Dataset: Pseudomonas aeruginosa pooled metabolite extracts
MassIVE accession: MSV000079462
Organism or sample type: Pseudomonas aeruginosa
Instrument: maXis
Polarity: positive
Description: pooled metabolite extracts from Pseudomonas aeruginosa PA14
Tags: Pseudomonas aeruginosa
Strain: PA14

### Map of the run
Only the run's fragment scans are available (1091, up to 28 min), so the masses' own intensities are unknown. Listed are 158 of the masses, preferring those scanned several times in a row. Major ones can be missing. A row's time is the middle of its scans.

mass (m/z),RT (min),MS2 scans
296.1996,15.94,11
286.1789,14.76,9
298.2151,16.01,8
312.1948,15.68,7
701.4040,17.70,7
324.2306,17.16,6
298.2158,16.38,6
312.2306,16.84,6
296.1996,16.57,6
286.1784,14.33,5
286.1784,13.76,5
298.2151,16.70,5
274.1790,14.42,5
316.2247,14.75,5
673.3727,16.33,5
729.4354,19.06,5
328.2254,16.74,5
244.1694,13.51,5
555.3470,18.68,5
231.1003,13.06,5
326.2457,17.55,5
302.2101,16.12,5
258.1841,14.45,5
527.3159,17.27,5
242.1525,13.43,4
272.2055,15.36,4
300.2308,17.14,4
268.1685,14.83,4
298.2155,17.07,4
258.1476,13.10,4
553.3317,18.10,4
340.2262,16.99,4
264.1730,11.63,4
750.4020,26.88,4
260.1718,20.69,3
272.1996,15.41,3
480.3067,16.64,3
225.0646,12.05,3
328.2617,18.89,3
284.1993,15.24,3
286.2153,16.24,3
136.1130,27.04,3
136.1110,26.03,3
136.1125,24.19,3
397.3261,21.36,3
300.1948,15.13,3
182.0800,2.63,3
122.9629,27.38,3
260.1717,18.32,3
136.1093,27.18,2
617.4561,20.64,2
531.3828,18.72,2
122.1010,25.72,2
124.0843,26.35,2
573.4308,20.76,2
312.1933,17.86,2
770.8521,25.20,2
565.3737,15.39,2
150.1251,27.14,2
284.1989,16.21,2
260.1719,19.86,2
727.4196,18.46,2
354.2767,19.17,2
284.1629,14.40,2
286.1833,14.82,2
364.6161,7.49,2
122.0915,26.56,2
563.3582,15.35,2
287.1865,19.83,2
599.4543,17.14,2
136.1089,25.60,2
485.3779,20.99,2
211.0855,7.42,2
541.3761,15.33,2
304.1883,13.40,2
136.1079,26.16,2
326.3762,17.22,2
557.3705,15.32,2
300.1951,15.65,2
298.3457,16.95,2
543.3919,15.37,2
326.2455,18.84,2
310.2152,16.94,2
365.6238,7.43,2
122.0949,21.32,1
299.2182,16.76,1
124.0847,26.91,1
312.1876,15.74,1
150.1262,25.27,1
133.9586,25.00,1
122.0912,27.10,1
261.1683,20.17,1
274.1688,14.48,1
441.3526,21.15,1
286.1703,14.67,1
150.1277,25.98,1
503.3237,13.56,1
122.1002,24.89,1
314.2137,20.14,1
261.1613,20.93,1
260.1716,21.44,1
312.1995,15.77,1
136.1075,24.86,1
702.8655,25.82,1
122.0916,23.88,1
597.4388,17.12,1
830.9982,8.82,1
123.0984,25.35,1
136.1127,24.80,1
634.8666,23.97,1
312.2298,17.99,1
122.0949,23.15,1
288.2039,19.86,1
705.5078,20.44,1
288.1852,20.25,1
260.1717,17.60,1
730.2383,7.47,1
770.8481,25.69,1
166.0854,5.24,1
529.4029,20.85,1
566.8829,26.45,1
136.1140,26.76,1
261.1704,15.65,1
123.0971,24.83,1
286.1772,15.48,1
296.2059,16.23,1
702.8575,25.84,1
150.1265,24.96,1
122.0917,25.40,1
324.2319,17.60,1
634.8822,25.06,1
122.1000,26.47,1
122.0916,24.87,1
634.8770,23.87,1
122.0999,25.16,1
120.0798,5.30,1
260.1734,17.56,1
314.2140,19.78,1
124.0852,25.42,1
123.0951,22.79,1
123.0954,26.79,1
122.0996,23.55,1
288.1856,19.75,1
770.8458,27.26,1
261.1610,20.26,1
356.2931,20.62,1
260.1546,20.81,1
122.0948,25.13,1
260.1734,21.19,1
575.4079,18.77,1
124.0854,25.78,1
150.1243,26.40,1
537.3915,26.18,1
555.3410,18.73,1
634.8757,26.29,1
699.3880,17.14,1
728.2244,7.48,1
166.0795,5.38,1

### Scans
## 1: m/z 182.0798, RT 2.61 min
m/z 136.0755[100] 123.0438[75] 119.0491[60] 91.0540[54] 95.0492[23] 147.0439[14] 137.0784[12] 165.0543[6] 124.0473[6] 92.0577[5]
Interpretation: Neutral formula C9H11NO3 ([M+H]+); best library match Tyrosine, SMILES NC(Cc1ccc(O)cc1)C(=O)O.
Fragment ions: 91.0540 C7H7+ loss of C2H5NO3 | 95.0492 C6H7O+ loss of C3H5NO2 | 119.0491 C8H7O+ loss of CH5NO2 | 123.0438 C7H7O2+ loss of C2H5NO | 136.0755 C8H10NO+ loss of CH2O2 | 147.0439 C9H7O2+ loss of H2O + NH3

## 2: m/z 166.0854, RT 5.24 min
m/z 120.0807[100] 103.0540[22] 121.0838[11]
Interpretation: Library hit: Phenylalanine; C9H11NO2; [M+H]+; NC(Cc1ccccc1)C(=O)O. Regioisomers cannot be ruled out by MS2.
Fragment ions: 103.0540 C8H7+ loss of CH5NO2 | 120.0807 C8H10N+ loss of CH2O2

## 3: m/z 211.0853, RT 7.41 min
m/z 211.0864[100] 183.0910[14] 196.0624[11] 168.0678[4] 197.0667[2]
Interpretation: [M+H]+ of C13H10N2O, probably Pyocyanin, C[n+]1c2ccccc2nc2c([O-])cccc21. Estimated probability 0.89.
Candidates for C13H10N2O [M+H]+, with the chance of each: Pyocyanin, C[n+]1c2ccccc2nc2c([O-])cccc21, p=0.89 | not listed, p=0.11
Fragment ions: 168.0678 C11H8N2+• | 183.0910 C12H11N2+ loss of CO | 196.0624 C12H8N2O+• | 211.0864 C13H11N2O+ (precursor)

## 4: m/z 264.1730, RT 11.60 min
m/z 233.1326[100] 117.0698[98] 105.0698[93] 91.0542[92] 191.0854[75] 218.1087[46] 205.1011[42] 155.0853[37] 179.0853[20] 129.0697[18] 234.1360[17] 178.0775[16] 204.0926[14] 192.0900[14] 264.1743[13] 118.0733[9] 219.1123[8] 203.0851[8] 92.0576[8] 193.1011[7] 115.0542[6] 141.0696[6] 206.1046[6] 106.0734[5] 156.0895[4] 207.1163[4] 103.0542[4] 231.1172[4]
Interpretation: C19H21N, seen as [M+H]+. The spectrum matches Nortriptyline, CNCCC=C1c2ccccc2CCc2ccccc21 (MSI level 2).
Fragment ions: 91.0542 C7H7+ benzyl/tropylium | 103.0542 C8H7+ loss of C11H15N | 105.0698 C8H9+ loss of C11H13N | 115.0542 C9H7+ loss of C10H15N | 117.0698 C9H9+ loss of C10H13N | 129.0697 C10H9+ loss of C9H13N | 141.0696 C11H9+ loss of C8H13N | 155.0853 C12H11+ loss of C7H11N | 178.0775 C14H10+• | 179.0853 C14H11+ loss of C5H11N | 191.0854 C15H11+ loss of C4H11N | 193.1011 C15H13+ loss of C4H9N | 204.0926 C16H12+• | 205.1011 C16H13+ from *C=C1c2ccccc2CCc2ccccc21 | 207.1163 C16H15+ from *C=C1c2ccccc2CCc2ccccc21 | 218.1087 C17H14+• | 233.1326 C18H17+ loss of CH5N | 264.1743 C19H22N+ (precursor)

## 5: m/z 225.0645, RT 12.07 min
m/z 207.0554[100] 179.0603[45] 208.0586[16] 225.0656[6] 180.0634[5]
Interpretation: [M+H]+ of C13H8N2O2: phenazine-1-carboxylic acid, O=C(O)c1cccc2nc3ccccc3nc12. Estimated probability 0.95.
Candidates for C13H8N2O2 [M+H]+, with the chance of each: phenazine-1-carboxylic acid, O=C(O)c1cccc2nc3ccccc3nc12, p=0.95 | not listed, p=0.05
Fragment ions: 179.0603 C12H7N2+ loss of CH2O2 | 207.0554 C13H7N2O+ loss of H2O | 225.0656 C13H9N2O2+ (precursor)

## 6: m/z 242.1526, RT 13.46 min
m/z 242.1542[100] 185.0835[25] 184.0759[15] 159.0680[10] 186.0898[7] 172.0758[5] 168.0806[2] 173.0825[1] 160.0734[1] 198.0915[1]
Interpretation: Level 3: C16H19NO | [M+H]+ | 2-(hept-2-en-1-yl)quinolin-4(1H)-one or isomer | CCCCC=CCc1cc(=O)c2ccccc2[nH]1.
Fragment ions: 159.0680 C10H9NO+• | 172.0758 C11H10NO+ loss of C5H10 | 184.0759 C12H10NO+ loss of C4H10 | 185.0835 C12H11NO+• | 198.0915 C13H12NO+ loss of C3H8 | 242.1542 C16H20NO+ (precursor)

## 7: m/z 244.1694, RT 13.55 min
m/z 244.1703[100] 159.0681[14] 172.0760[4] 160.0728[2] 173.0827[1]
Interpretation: [M+H]+ of C16H21NO: HHQ, CCCCCCCc1cc(=O)c2ccccc2[nH]1. Estimated probability 1.00.
Candidates for C16H21NO [M+H]+, with the chance of each: HHQ, CCCCCCCc1cc(=O)c2ccccc2[nH]1, p=1.00 | not listed, p=0.00
Fragment ions: 159.0681 C10H9NO+• | 172.0760 C11H10NO+ from *CCc1cc(=O)c2ccccc2[nH]1 | 244.1703 C16H22NO+ (precursor)

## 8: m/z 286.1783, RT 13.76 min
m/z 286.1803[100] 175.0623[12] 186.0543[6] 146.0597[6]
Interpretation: C18H24NO2+; most likely C18H23NO2 as [M+H]+. No structure assigned. Estimated probability 0.97.
Candidates for C18H23NO2 [M+H]+, with the chance of each: 1-hydroxy-2-(non-1-en-1-yl)quinolin-4-one, CCCCCCCC=Cc1cc(=O)c2ccccc2n1O, p=0.25 | CCCCCCCC=Cc1[nH]c2ccccc2c(=O)c1O (in silico), p=0.09 | not listed, p=0.66
Fragment ions: 146.0597 C9H8NO+ loss of C9H16O | 175.0623 C10H9NO2+• | 186.0543 C11H8NO2+ loss of C7H16 | 286.1803 C18H24NO2+ (precursor)

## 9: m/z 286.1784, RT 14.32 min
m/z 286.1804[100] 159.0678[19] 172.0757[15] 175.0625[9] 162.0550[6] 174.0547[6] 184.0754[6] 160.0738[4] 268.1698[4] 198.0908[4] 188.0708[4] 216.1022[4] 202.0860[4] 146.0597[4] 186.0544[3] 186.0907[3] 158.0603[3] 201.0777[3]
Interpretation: C18H23NO2, [M+H]+: CCCCCC=CCc1c(C)c(O)c2ccccc2[n+]1[O-] or an isomer (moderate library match).
Fragment ions: 146.0597 C9H8NO+ loss of C9H16O | 158.0603 C10H8NO+ loss of C8H16O | 159.0678 C10H9NO+• | 162.0550 C9H8NO2+ loss of C9H16 | 172.0757 C11H10NO+ loss of C7H14O | 174.0547 C10H8NO2+ loss of C8H16 | 175.0625 C10H9NO2+• | 184.0754 C12H10NO+ loss of C6H14O | 186.0544 C11H8NO2+ loss of C7H16 | 186.0907 C12H12NO+ loss of C6H12O | 188.0708 C11H10NO2+ loss of C7H14 | 198.0908 C13H12NO+ loss of C5H12O | 202.0860 C12H12NO2+ loss of C6H12 | 216.1022 C13H14NO2+ loss of C5H10 | 268.1698 C18H22NO+ loss of H2O | 286.1804 C18H24NO2+ (precursor)

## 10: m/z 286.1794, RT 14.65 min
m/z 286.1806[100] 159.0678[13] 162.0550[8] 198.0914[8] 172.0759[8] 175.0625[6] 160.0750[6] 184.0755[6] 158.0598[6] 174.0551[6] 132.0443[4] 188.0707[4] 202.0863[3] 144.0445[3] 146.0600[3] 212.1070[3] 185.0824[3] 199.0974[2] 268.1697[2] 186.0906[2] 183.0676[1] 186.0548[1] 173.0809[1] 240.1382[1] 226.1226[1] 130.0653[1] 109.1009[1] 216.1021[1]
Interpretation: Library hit: CCCCCC=CCc1c(C)c(O)c2ccccc2[n+]1[O-]; C18H23NO2; [M+H]+.
Fragment ions: 130.0653 C9H8N+ loss of C9H16O2 | 132.0443 C8H6NO+ loss of C10H18O | 144.0445 C9H6NO+ loss of C9H18O | 146.0600 C9H8NO+ loss of C9H16O | 158.0598 C10H8NO+ loss of C8H16O | 159.0678 C10H9NO+• | 160.0750 C10H10NO+ loss of C8H14O | 162.0550 C9H8NO2+ loss of C9H16 | 172.0759 C11H10NO+ loss of C7H14O | 174.0551 C10H8NO2+ from *c1c(C)c(O)c2ccccc2[n+]1[O-] | 175.0625 C10H9NO2+• | 183.0676 C12H9NO+• | 184.0755 C12H10NO+ loss of C6H14O | 185.0824 C12H11NO+• | 186.0548 C11H8NO2+ loss of C7H16 | 186.0906 C12H12NO+ loss of C6H12O | 188.0707 C11H10NO2+ from *Cc1c(C)c(O)c2ccccc2[n+]1[O-] | 198.0914 C13H12NO+ loss of C5H12O | 202.0863 C12H12NO2+ loss of C6H12 | 212.1070 C14H14NO+ loss of C4H10O | 216.1021 C13H14NO2+ from *C=CCc1c(C)c(O)c2ccccc2[n+]1[O-] | 226.1226 C15H16NO+ loss of C3H8O | 240.1382 C16H18NO+ loss of C2H6O | 268.1697 C18H22NO+ loss of H2O | 286.1806 C18H24NO2+ (precursor)

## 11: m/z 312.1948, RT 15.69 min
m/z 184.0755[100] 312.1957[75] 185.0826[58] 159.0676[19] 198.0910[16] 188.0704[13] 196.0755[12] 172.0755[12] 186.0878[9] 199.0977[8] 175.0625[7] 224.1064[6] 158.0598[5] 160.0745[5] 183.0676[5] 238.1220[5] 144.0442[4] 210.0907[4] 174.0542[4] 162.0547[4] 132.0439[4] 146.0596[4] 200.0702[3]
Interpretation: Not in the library, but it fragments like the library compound (CCCCCC=CCc1c(C)c(O)c2ccccc2[n+]1[O-]) offset by +26.0157 = +C2H2. Formula C20H25NO2, [M+H]+. The link is tentative.
Fragment ions: 132.0439 C8H6NO+ loss of C12H20O | 144.0442 C9H6NO+ loss of C11H20O | 146.0596 C9H8NO+ loss of C11H18O | 158.0598 C10H8NO+ loss of C10H18O | 159.0676 C10H9NO+• | 160.0745 C10H10NO+ loss of C10H16O | 162.0547 C9H8NO2+ loss of C11H18 | 172.0755 C11H10NO+ loss of C9H16O | 174.0542 C10H8NO2+ loss of C10H18 | 184.0755 C12H10NO+ loss of C8H16O | 185.0826 C12H11NO+• | 188.0704 C11H10NO2+ loss of C9H16 | 196.0755 C13H10NO+ loss of C7H16O | 198.0910 C13H12NO+ loss of C7H14O | 200.0702 C12H10NO2+ loss of C8H16 | 210.0907 C14H12NO+ loss of C6H14O | 224.1064 C15H14NO+ loss of C5H12O | 238.1220 C16H16NO+ loss of C4H10O | 312.1957 C20H26NO2+ (precursor)

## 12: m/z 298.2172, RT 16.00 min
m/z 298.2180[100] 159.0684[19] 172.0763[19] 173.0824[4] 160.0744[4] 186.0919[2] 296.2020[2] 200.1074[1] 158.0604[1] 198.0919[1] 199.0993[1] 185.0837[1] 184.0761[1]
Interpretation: Level 2: C20H27NO | [M+H]+ | CCCCCCCCC=CCc1cc(=O)c2ccccc2[nH]1 Branching and double-bond position are not determined by this spectrum.
Fragment ions: 158.0604 C10H8NO+ loss of C10H20 | 159.0684 C10H9NO+• | 172.0763 C11H10NO+ loss of C9H18 | 184.0761 C12H10NO+ loss of C8H18 | 186.0919 C12H12NO+ loss of C8H16 | 198.0919 C13H12NO+ loss of C7H16 | 200.1074 C13H14NO+ loss of C7H14 | 298.2180 C20H28NO+ (precursor)

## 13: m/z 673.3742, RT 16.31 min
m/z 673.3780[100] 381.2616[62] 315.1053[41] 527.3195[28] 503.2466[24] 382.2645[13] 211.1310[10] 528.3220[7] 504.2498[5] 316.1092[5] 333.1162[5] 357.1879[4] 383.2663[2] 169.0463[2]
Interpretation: [M+Na]+ of C32H58O13; a weak lead is Rha-Rha-C10-C10, CCCCCCCC(CC(=O)O)OC(=O)CC(CCCCCCC)OC1OC(C)C(O)C(O)C1OC1OC(C)C(O)C(O)C1O or something close to it. Estimated probability 0.67.
Fragment ions: 211.1310 C10H20NaO3+ | 357.1879 C16H30NaO7+ | 527.3195 C26H48NaO9+ loss of C6H10O4 | 673.3780 C32H58NaO13+ (precursor)

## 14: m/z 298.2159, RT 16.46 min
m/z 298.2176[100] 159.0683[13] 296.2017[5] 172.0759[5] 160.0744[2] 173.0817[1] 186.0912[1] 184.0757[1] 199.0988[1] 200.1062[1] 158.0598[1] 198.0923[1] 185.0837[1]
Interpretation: [M+H]+ of C20H27NO; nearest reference C(=CCCCCCCCC)Cc1cc(=O)c2ccccc2[nH]1, or a close isomer. Branching and double-bond position are not determined by this spectrum.
Fragment ions: 158.0598 C10H8NO+ loss of C10H20 | 159.0683 C10H9NO+• | 172.0759 C11H10NO+ loss of C9H18 | 184.0757 C12H10NO+ loss of C8H18 | 186.0912 C12H12NO+ loss of C8H16 | 198.0923 C13H12NO+ loss of C7H16 | 200.1062 C13H14NO+ loss of C7H14 | 298.2176 C20H28NO+ (precursor)

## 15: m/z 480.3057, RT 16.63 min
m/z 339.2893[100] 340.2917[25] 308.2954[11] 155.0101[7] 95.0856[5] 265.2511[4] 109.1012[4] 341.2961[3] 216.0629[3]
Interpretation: Level 3: LPE 18:1 | C23H46NO7P | [M+H]+.
Fragment ions: 95.0856 C7H11+ | 155.0101 C3H8O5P+ | 265.2511 C18H33O+ | 308.2954 C20H38NO+ loss of C3H9O6P | 339.2893 C21H39O3+ loss of C2H8NO4P

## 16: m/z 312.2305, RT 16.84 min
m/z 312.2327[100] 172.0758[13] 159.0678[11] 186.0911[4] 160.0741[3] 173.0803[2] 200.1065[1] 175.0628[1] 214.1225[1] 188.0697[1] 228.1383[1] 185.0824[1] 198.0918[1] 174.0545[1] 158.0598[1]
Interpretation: C21H30NO+; most likely C21H29NO as [M+H]+. No structure assigned. Estimated probability 0.97.
Candidates for C21H29NO [M+H]+, with the chance of each: 2-(3'-(2'-hexylcyclopropyl)propyl)-4-hydroxyquinoline, CCCCCCC1CC1CCCc1cc(=O)c2ccccc2[nH]1, p=0.08 | CCCCCCCCCC=CCc1cc(=O)c2ccccc2[nH]1 (in silico), p=0.07 | not listed, p=0.85
Fragment ions: 159.0678 C10H9NO+• | 172.0758 C11H10NO+ loss of C10H20 | 186.0911 C12H12NO+ loss of C9H18 | 198.0918 C13H12NO+ loss of C8H18 | 200.1065 C13H14NO+ loss of C8H16 | 214.1225 C14H16NO+ loss of C7H14 | 228.1383 C15H18NO+ loss of C6H12 | 312.2327 C21H30NO+ (precursor)

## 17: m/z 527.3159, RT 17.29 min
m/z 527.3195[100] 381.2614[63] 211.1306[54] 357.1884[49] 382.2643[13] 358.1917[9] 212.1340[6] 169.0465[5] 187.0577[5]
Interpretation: Likely Rha-C10-C10, CCCCCCCC(CC(=O)O)OC(=O)CC(CCCCCCC)OC1OC(C)C(O)C(O)C1O or a close isomer (C26H48O9, [M+Na]+). Estimated probability 0.81.
Fragment ions: 169.0465 C6H10NaO4+ | 187.0577 C6H12NaO5+ | 211.1306 C10H20NaO3+ | 381.2614 C20H38NaO5+ loss of C6H10O4 | 527.3195 C26H48NaO9+ (precursor)

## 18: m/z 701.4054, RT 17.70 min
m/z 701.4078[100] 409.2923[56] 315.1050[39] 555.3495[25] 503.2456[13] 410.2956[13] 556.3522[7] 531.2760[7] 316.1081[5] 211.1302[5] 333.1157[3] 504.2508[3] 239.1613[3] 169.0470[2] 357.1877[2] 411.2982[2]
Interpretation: [M+Na]+ of C34H62O13; a weak lead is CCCCCCCCCC(CC(=O)O)OC(=O)CC(CCCCCCC)OC1OC(C)C(O)C(O)C1OC1OC(C)C(O)C(O)C1O or something close to it. Estimated probability 0.52.
Candidates for C34H62O13 [M+Na]+, with the chance of each: CCCCCCCCCC(CC(=O)O)OC(=O)CC(CCCCCCC)OC1OC(C)C(O)C(O)C1OC1OC(C)C(O)C(O)C1O, p=0.38 | not listed, p=0.62
Fragment ions: 169.0470 C6H10NaO4+ | 211.1302 C10H20NaO3+ | 239.1613 C12H24NaO3+ | 555.3495 C28H52NaO9+ loss of C6H10O4 | 701.4078 C34H62NaO13+ (precursor)

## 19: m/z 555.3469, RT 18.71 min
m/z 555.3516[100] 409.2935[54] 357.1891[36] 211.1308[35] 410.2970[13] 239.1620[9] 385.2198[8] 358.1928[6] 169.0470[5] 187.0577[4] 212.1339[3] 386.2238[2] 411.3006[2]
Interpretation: [M+Na]+ of C28H52O9; a weak lead is CCCCCCCCCC(CC(=O)O)OC(=O)CC(CCCCCCC)OC1OC(C)C(O)C(O)C1O or something close to it. Estimated probability 0.52. Likely class: Fatty Acyls.
Candidates for C28H52O9 [M+Na]+, with the chance of each: CCCCCCCCCC(CC(=O)O)OC(=O)CC(CCCCCCC)OC1OC(C)C(O)C(O)C1O, p=0.40 | CCCCCCCCCC(CC(=O)OC(CCCCCCC)CC(=O)O)OC1OC(C)C(O)C(O)C1O, p=0.15 | not listed, p=0.45
Fragment ions: 169.0470 C6H10NaO4+ | 187.0577 C6H12NaO5+ | 211.1308 C10H20NaO3+ | 239.1620 C12H24NaO3+ | 555.3516 C28H52NaO9+ (precursor)

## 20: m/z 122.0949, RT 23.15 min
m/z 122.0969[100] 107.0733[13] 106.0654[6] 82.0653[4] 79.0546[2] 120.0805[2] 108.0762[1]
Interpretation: [M+H]+ of C8H11N; a weak lead is N,N-Dimethylaniline, CN(C)c1ccccc1 or something close to it. Estimated probability 0.58. Likely class: Pyridines and derivatives.
Candidates for C8H11N [M+H]+, with the chance of each: N,N-Dimethylaniline, CN(C)c1ccccc1, p=0.29 | 2,4,6-Trimethylpyridine, Cc1cc(C)nc(C)c1, p=0.05 | not listed, p=0.66
Fragment ions: 79.0546 C6H7+ loss of C2H5N | 82.0653 C5H8N+ loss of C3H4 | 106.0654 C7H8N+ loss of CH4 | 107.0733 C7H9N+• | 122.0969 C8H12N+ (precursor)

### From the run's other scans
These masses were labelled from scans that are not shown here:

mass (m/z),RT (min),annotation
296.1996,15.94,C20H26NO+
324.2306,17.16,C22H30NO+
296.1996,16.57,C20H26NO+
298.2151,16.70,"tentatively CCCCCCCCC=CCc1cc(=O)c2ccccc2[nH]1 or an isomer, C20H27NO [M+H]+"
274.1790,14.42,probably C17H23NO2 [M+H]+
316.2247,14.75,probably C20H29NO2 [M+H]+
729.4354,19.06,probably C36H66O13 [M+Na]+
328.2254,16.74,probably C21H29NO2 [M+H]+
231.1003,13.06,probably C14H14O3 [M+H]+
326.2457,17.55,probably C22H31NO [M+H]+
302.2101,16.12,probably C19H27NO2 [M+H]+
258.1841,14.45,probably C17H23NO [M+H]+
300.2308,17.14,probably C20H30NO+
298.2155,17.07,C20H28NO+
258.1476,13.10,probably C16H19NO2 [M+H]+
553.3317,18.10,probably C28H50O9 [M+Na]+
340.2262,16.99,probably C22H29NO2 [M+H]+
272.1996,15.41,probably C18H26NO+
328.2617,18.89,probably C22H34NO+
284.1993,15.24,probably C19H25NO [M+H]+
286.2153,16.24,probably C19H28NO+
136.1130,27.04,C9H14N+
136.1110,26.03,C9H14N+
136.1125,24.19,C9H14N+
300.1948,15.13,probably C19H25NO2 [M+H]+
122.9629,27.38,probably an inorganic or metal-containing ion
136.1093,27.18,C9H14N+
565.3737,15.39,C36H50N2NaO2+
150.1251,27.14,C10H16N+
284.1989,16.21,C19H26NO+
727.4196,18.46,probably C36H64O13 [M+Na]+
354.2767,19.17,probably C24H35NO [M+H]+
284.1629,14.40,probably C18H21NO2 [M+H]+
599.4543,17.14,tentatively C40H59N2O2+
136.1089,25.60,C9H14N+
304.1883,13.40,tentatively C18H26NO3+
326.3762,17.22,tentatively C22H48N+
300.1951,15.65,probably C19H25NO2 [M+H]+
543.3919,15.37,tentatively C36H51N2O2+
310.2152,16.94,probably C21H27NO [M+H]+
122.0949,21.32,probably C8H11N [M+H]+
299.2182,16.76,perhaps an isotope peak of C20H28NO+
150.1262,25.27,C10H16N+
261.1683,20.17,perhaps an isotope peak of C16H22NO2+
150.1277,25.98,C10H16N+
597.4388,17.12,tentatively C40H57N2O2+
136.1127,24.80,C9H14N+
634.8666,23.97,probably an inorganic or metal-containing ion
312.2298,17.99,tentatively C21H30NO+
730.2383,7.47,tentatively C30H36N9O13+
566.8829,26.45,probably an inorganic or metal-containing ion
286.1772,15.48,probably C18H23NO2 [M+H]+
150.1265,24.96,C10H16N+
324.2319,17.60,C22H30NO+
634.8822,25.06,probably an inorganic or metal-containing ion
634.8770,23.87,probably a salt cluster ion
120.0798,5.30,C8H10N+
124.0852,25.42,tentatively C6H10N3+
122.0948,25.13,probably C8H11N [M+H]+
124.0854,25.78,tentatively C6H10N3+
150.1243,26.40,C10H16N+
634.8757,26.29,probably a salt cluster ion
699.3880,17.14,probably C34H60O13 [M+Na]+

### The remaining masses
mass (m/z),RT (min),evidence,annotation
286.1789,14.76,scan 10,"putatively CCCCCC=CCc1c(C)c(O)c2ccccc2[n+]1[O-], C18H23NO2 [M+H]+"
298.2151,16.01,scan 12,"putatively CCCCCCCCC=CCc1cc(=O)c2ccccc2[nH]1 or an isomer, C20H27NO [M+H]+"
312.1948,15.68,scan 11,probably C20H25NO2 [M+H]+
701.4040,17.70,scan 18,"tentatively CCCCCCCCCC(CC(=O)O)OC(=O)CC(CCCCCCC)OC1OC(C)C(O)C(O)C1OC1OC(C)C(O)C(O)C1O or an isomer, C34H62O13 [M+Na]+"
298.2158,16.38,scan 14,"tentatively CCCCCCCCC=CCc1cc(=O)c2ccccc2[nH]1 or an isomer, C20H27NO [M+H]+"
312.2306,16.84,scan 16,probably C21H29NO [M+H]+
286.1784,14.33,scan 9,"tentatively CCCCCC=CCc1c(C)c(O)c2ccccc2[n+]1[O-] or an isomer, C18H23NO2 [M+H]+"
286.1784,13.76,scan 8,probably C18H23NO2 [M+H]+
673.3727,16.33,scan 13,"tentatively Rha-Rha-C10-C10 or an isomer, C32H58O13 [M+Na]+"
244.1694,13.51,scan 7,"HHQ, C16H21NO [M+H]+"
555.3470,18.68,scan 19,"tentatively CCCCCCCCCC(CC(=O)O)OC(=O)CC(CCCCCCC)OC1OC(C)C(O)C(O)C1O or an isomer, C28H52O9 [M+Na]+"
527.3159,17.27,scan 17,"likely Rha-C10-C10 or an isomer, C26H48O9 [M+Na]+"
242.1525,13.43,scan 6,"tentatively 2-(hept-2-en-1-yl)quinolin-4(1H)-one or an isomer, C16H19NO [M+H]+"
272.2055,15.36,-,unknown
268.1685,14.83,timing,probably [M+H-H2O]+ of the molecule that gives 286.1789 (putatively CCCCCC=CCc1c(C)c(O)c2ccccc2[n+]1[O-])
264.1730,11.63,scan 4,"putatively Nortriptyline, C19H21N [M+H]+"
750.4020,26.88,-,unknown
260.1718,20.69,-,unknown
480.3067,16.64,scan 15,"LPE 18:1, C23H46NO7P [M+H]+"
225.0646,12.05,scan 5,"phenazine-1-carboxylic acid, C13H8N2O2 [M+H]+"
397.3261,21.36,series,"likely a PEG-type polymer or detergent, one of a series with steps of C2H4O"
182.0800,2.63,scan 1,"putatively Tyrosine, C9H11NO3 [M+H]+"
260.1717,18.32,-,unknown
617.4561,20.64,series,"likely a PEG-type polymer or detergent, one of a series with steps of C2H4O"
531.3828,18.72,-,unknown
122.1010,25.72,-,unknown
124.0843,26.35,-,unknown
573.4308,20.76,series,"likely a PEG-type polymer or detergent, one of a series with steps of C2H4O"
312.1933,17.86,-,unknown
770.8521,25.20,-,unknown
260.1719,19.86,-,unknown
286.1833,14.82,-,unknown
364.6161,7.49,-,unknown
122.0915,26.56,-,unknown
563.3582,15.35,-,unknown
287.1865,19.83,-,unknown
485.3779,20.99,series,"likely a PEG-type polymer or detergent, one of a series with steps of C2H4O"
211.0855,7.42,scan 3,"likely Pyocyanin, C13H10N2O [M+H]+"
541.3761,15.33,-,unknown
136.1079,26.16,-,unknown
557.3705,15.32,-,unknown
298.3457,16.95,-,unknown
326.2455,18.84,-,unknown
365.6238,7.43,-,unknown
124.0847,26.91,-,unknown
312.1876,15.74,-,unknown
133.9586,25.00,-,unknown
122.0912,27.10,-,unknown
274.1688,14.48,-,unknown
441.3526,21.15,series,"likely a PEG-type polymer or detergent, one of a series with steps of C2H4O"
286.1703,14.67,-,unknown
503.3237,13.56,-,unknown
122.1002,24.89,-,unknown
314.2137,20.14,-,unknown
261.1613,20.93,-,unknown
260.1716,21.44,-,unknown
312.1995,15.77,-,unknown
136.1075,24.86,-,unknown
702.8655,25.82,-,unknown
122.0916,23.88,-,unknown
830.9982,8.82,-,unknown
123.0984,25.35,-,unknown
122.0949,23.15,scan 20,"tentatively N,N-Dimethylaniline or an isomer, C8H11N [M+H]+, usually a lab contaminant"
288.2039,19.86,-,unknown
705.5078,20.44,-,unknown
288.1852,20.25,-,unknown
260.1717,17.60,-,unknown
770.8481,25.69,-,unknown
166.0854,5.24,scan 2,"putatively Phenylalanine, C9H11NO2 [M+H]+"
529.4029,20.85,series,"likely a PEG-type polymer or detergent, one of a series with steps of C2H4O"
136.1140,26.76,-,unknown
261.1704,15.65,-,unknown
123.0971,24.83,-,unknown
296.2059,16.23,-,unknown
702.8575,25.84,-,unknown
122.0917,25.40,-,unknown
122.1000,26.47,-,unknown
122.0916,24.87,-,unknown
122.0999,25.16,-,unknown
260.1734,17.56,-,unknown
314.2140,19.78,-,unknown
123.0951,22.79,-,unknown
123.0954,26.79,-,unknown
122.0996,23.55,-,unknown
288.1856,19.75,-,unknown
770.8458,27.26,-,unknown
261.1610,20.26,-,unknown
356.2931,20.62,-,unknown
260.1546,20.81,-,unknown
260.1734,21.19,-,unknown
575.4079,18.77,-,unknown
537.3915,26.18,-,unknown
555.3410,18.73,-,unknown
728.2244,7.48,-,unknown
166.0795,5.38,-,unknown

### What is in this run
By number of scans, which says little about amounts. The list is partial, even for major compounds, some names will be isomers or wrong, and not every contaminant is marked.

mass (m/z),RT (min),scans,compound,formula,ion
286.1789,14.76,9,putatively CCCCCC=CCc1c(C)c(O)c2ccccc2[n+]1[O-],C18H23NO2,[M+H]+
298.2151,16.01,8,putatively CCCCCCCCC=CCc1cc(=O)c2ccccc2[nH]1 or an isomer,C20H27NO,[M+H]+
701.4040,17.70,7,tentatively CCCCCCCCCC(CC(=O)O)OC(=O)CC(CCCCCCC)OC1OC(C)C(O)C(O)C1OC1OC(C)C(O)C(O)C1O or an isomer,C34H62O13,[M+Na]+
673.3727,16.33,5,tentatively Rha-Rha-C10-C10 or an isomer,C32H58O13,[M+Na]+
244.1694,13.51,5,HHQ,C16H21NO,[M+H]+
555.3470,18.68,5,tentatively CCCCCCCCCC(CC(=O)O)OC(=O)CC(CCCCCCC)OC1OC(C)C(O)C(O)C1O or an isomer,C28H52O9,[M+Na]+
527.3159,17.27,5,likely Rha-C10-C10 or an isomer,C26H48O9,[M+Na]+
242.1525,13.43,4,tentatively 2-(hept-2-en-1-yl)quinolin-4(1H)-one or an isomer,C16H19NO,[M+H]+
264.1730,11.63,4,putatively Nortriptyline,C19H21N,[M+H]+
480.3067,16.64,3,LPE 18:1,C23H46NO7P,[M+H]+
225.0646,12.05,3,phenazine-1-carboxylic acid,C13H8N2O2,[M+H]+
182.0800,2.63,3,putatively Tyrosine,C9H11NO3,[M+H]+
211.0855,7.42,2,likely Pyocyanin,C13H10N2O,[M+H]+
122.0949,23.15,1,"tentatively N,N-Dimethylaniline or an isomer, usually a lab contaminant",C8H11N,[M+H]+
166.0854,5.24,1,putatively Phenylalanine,C9H11NO2,[M+H]+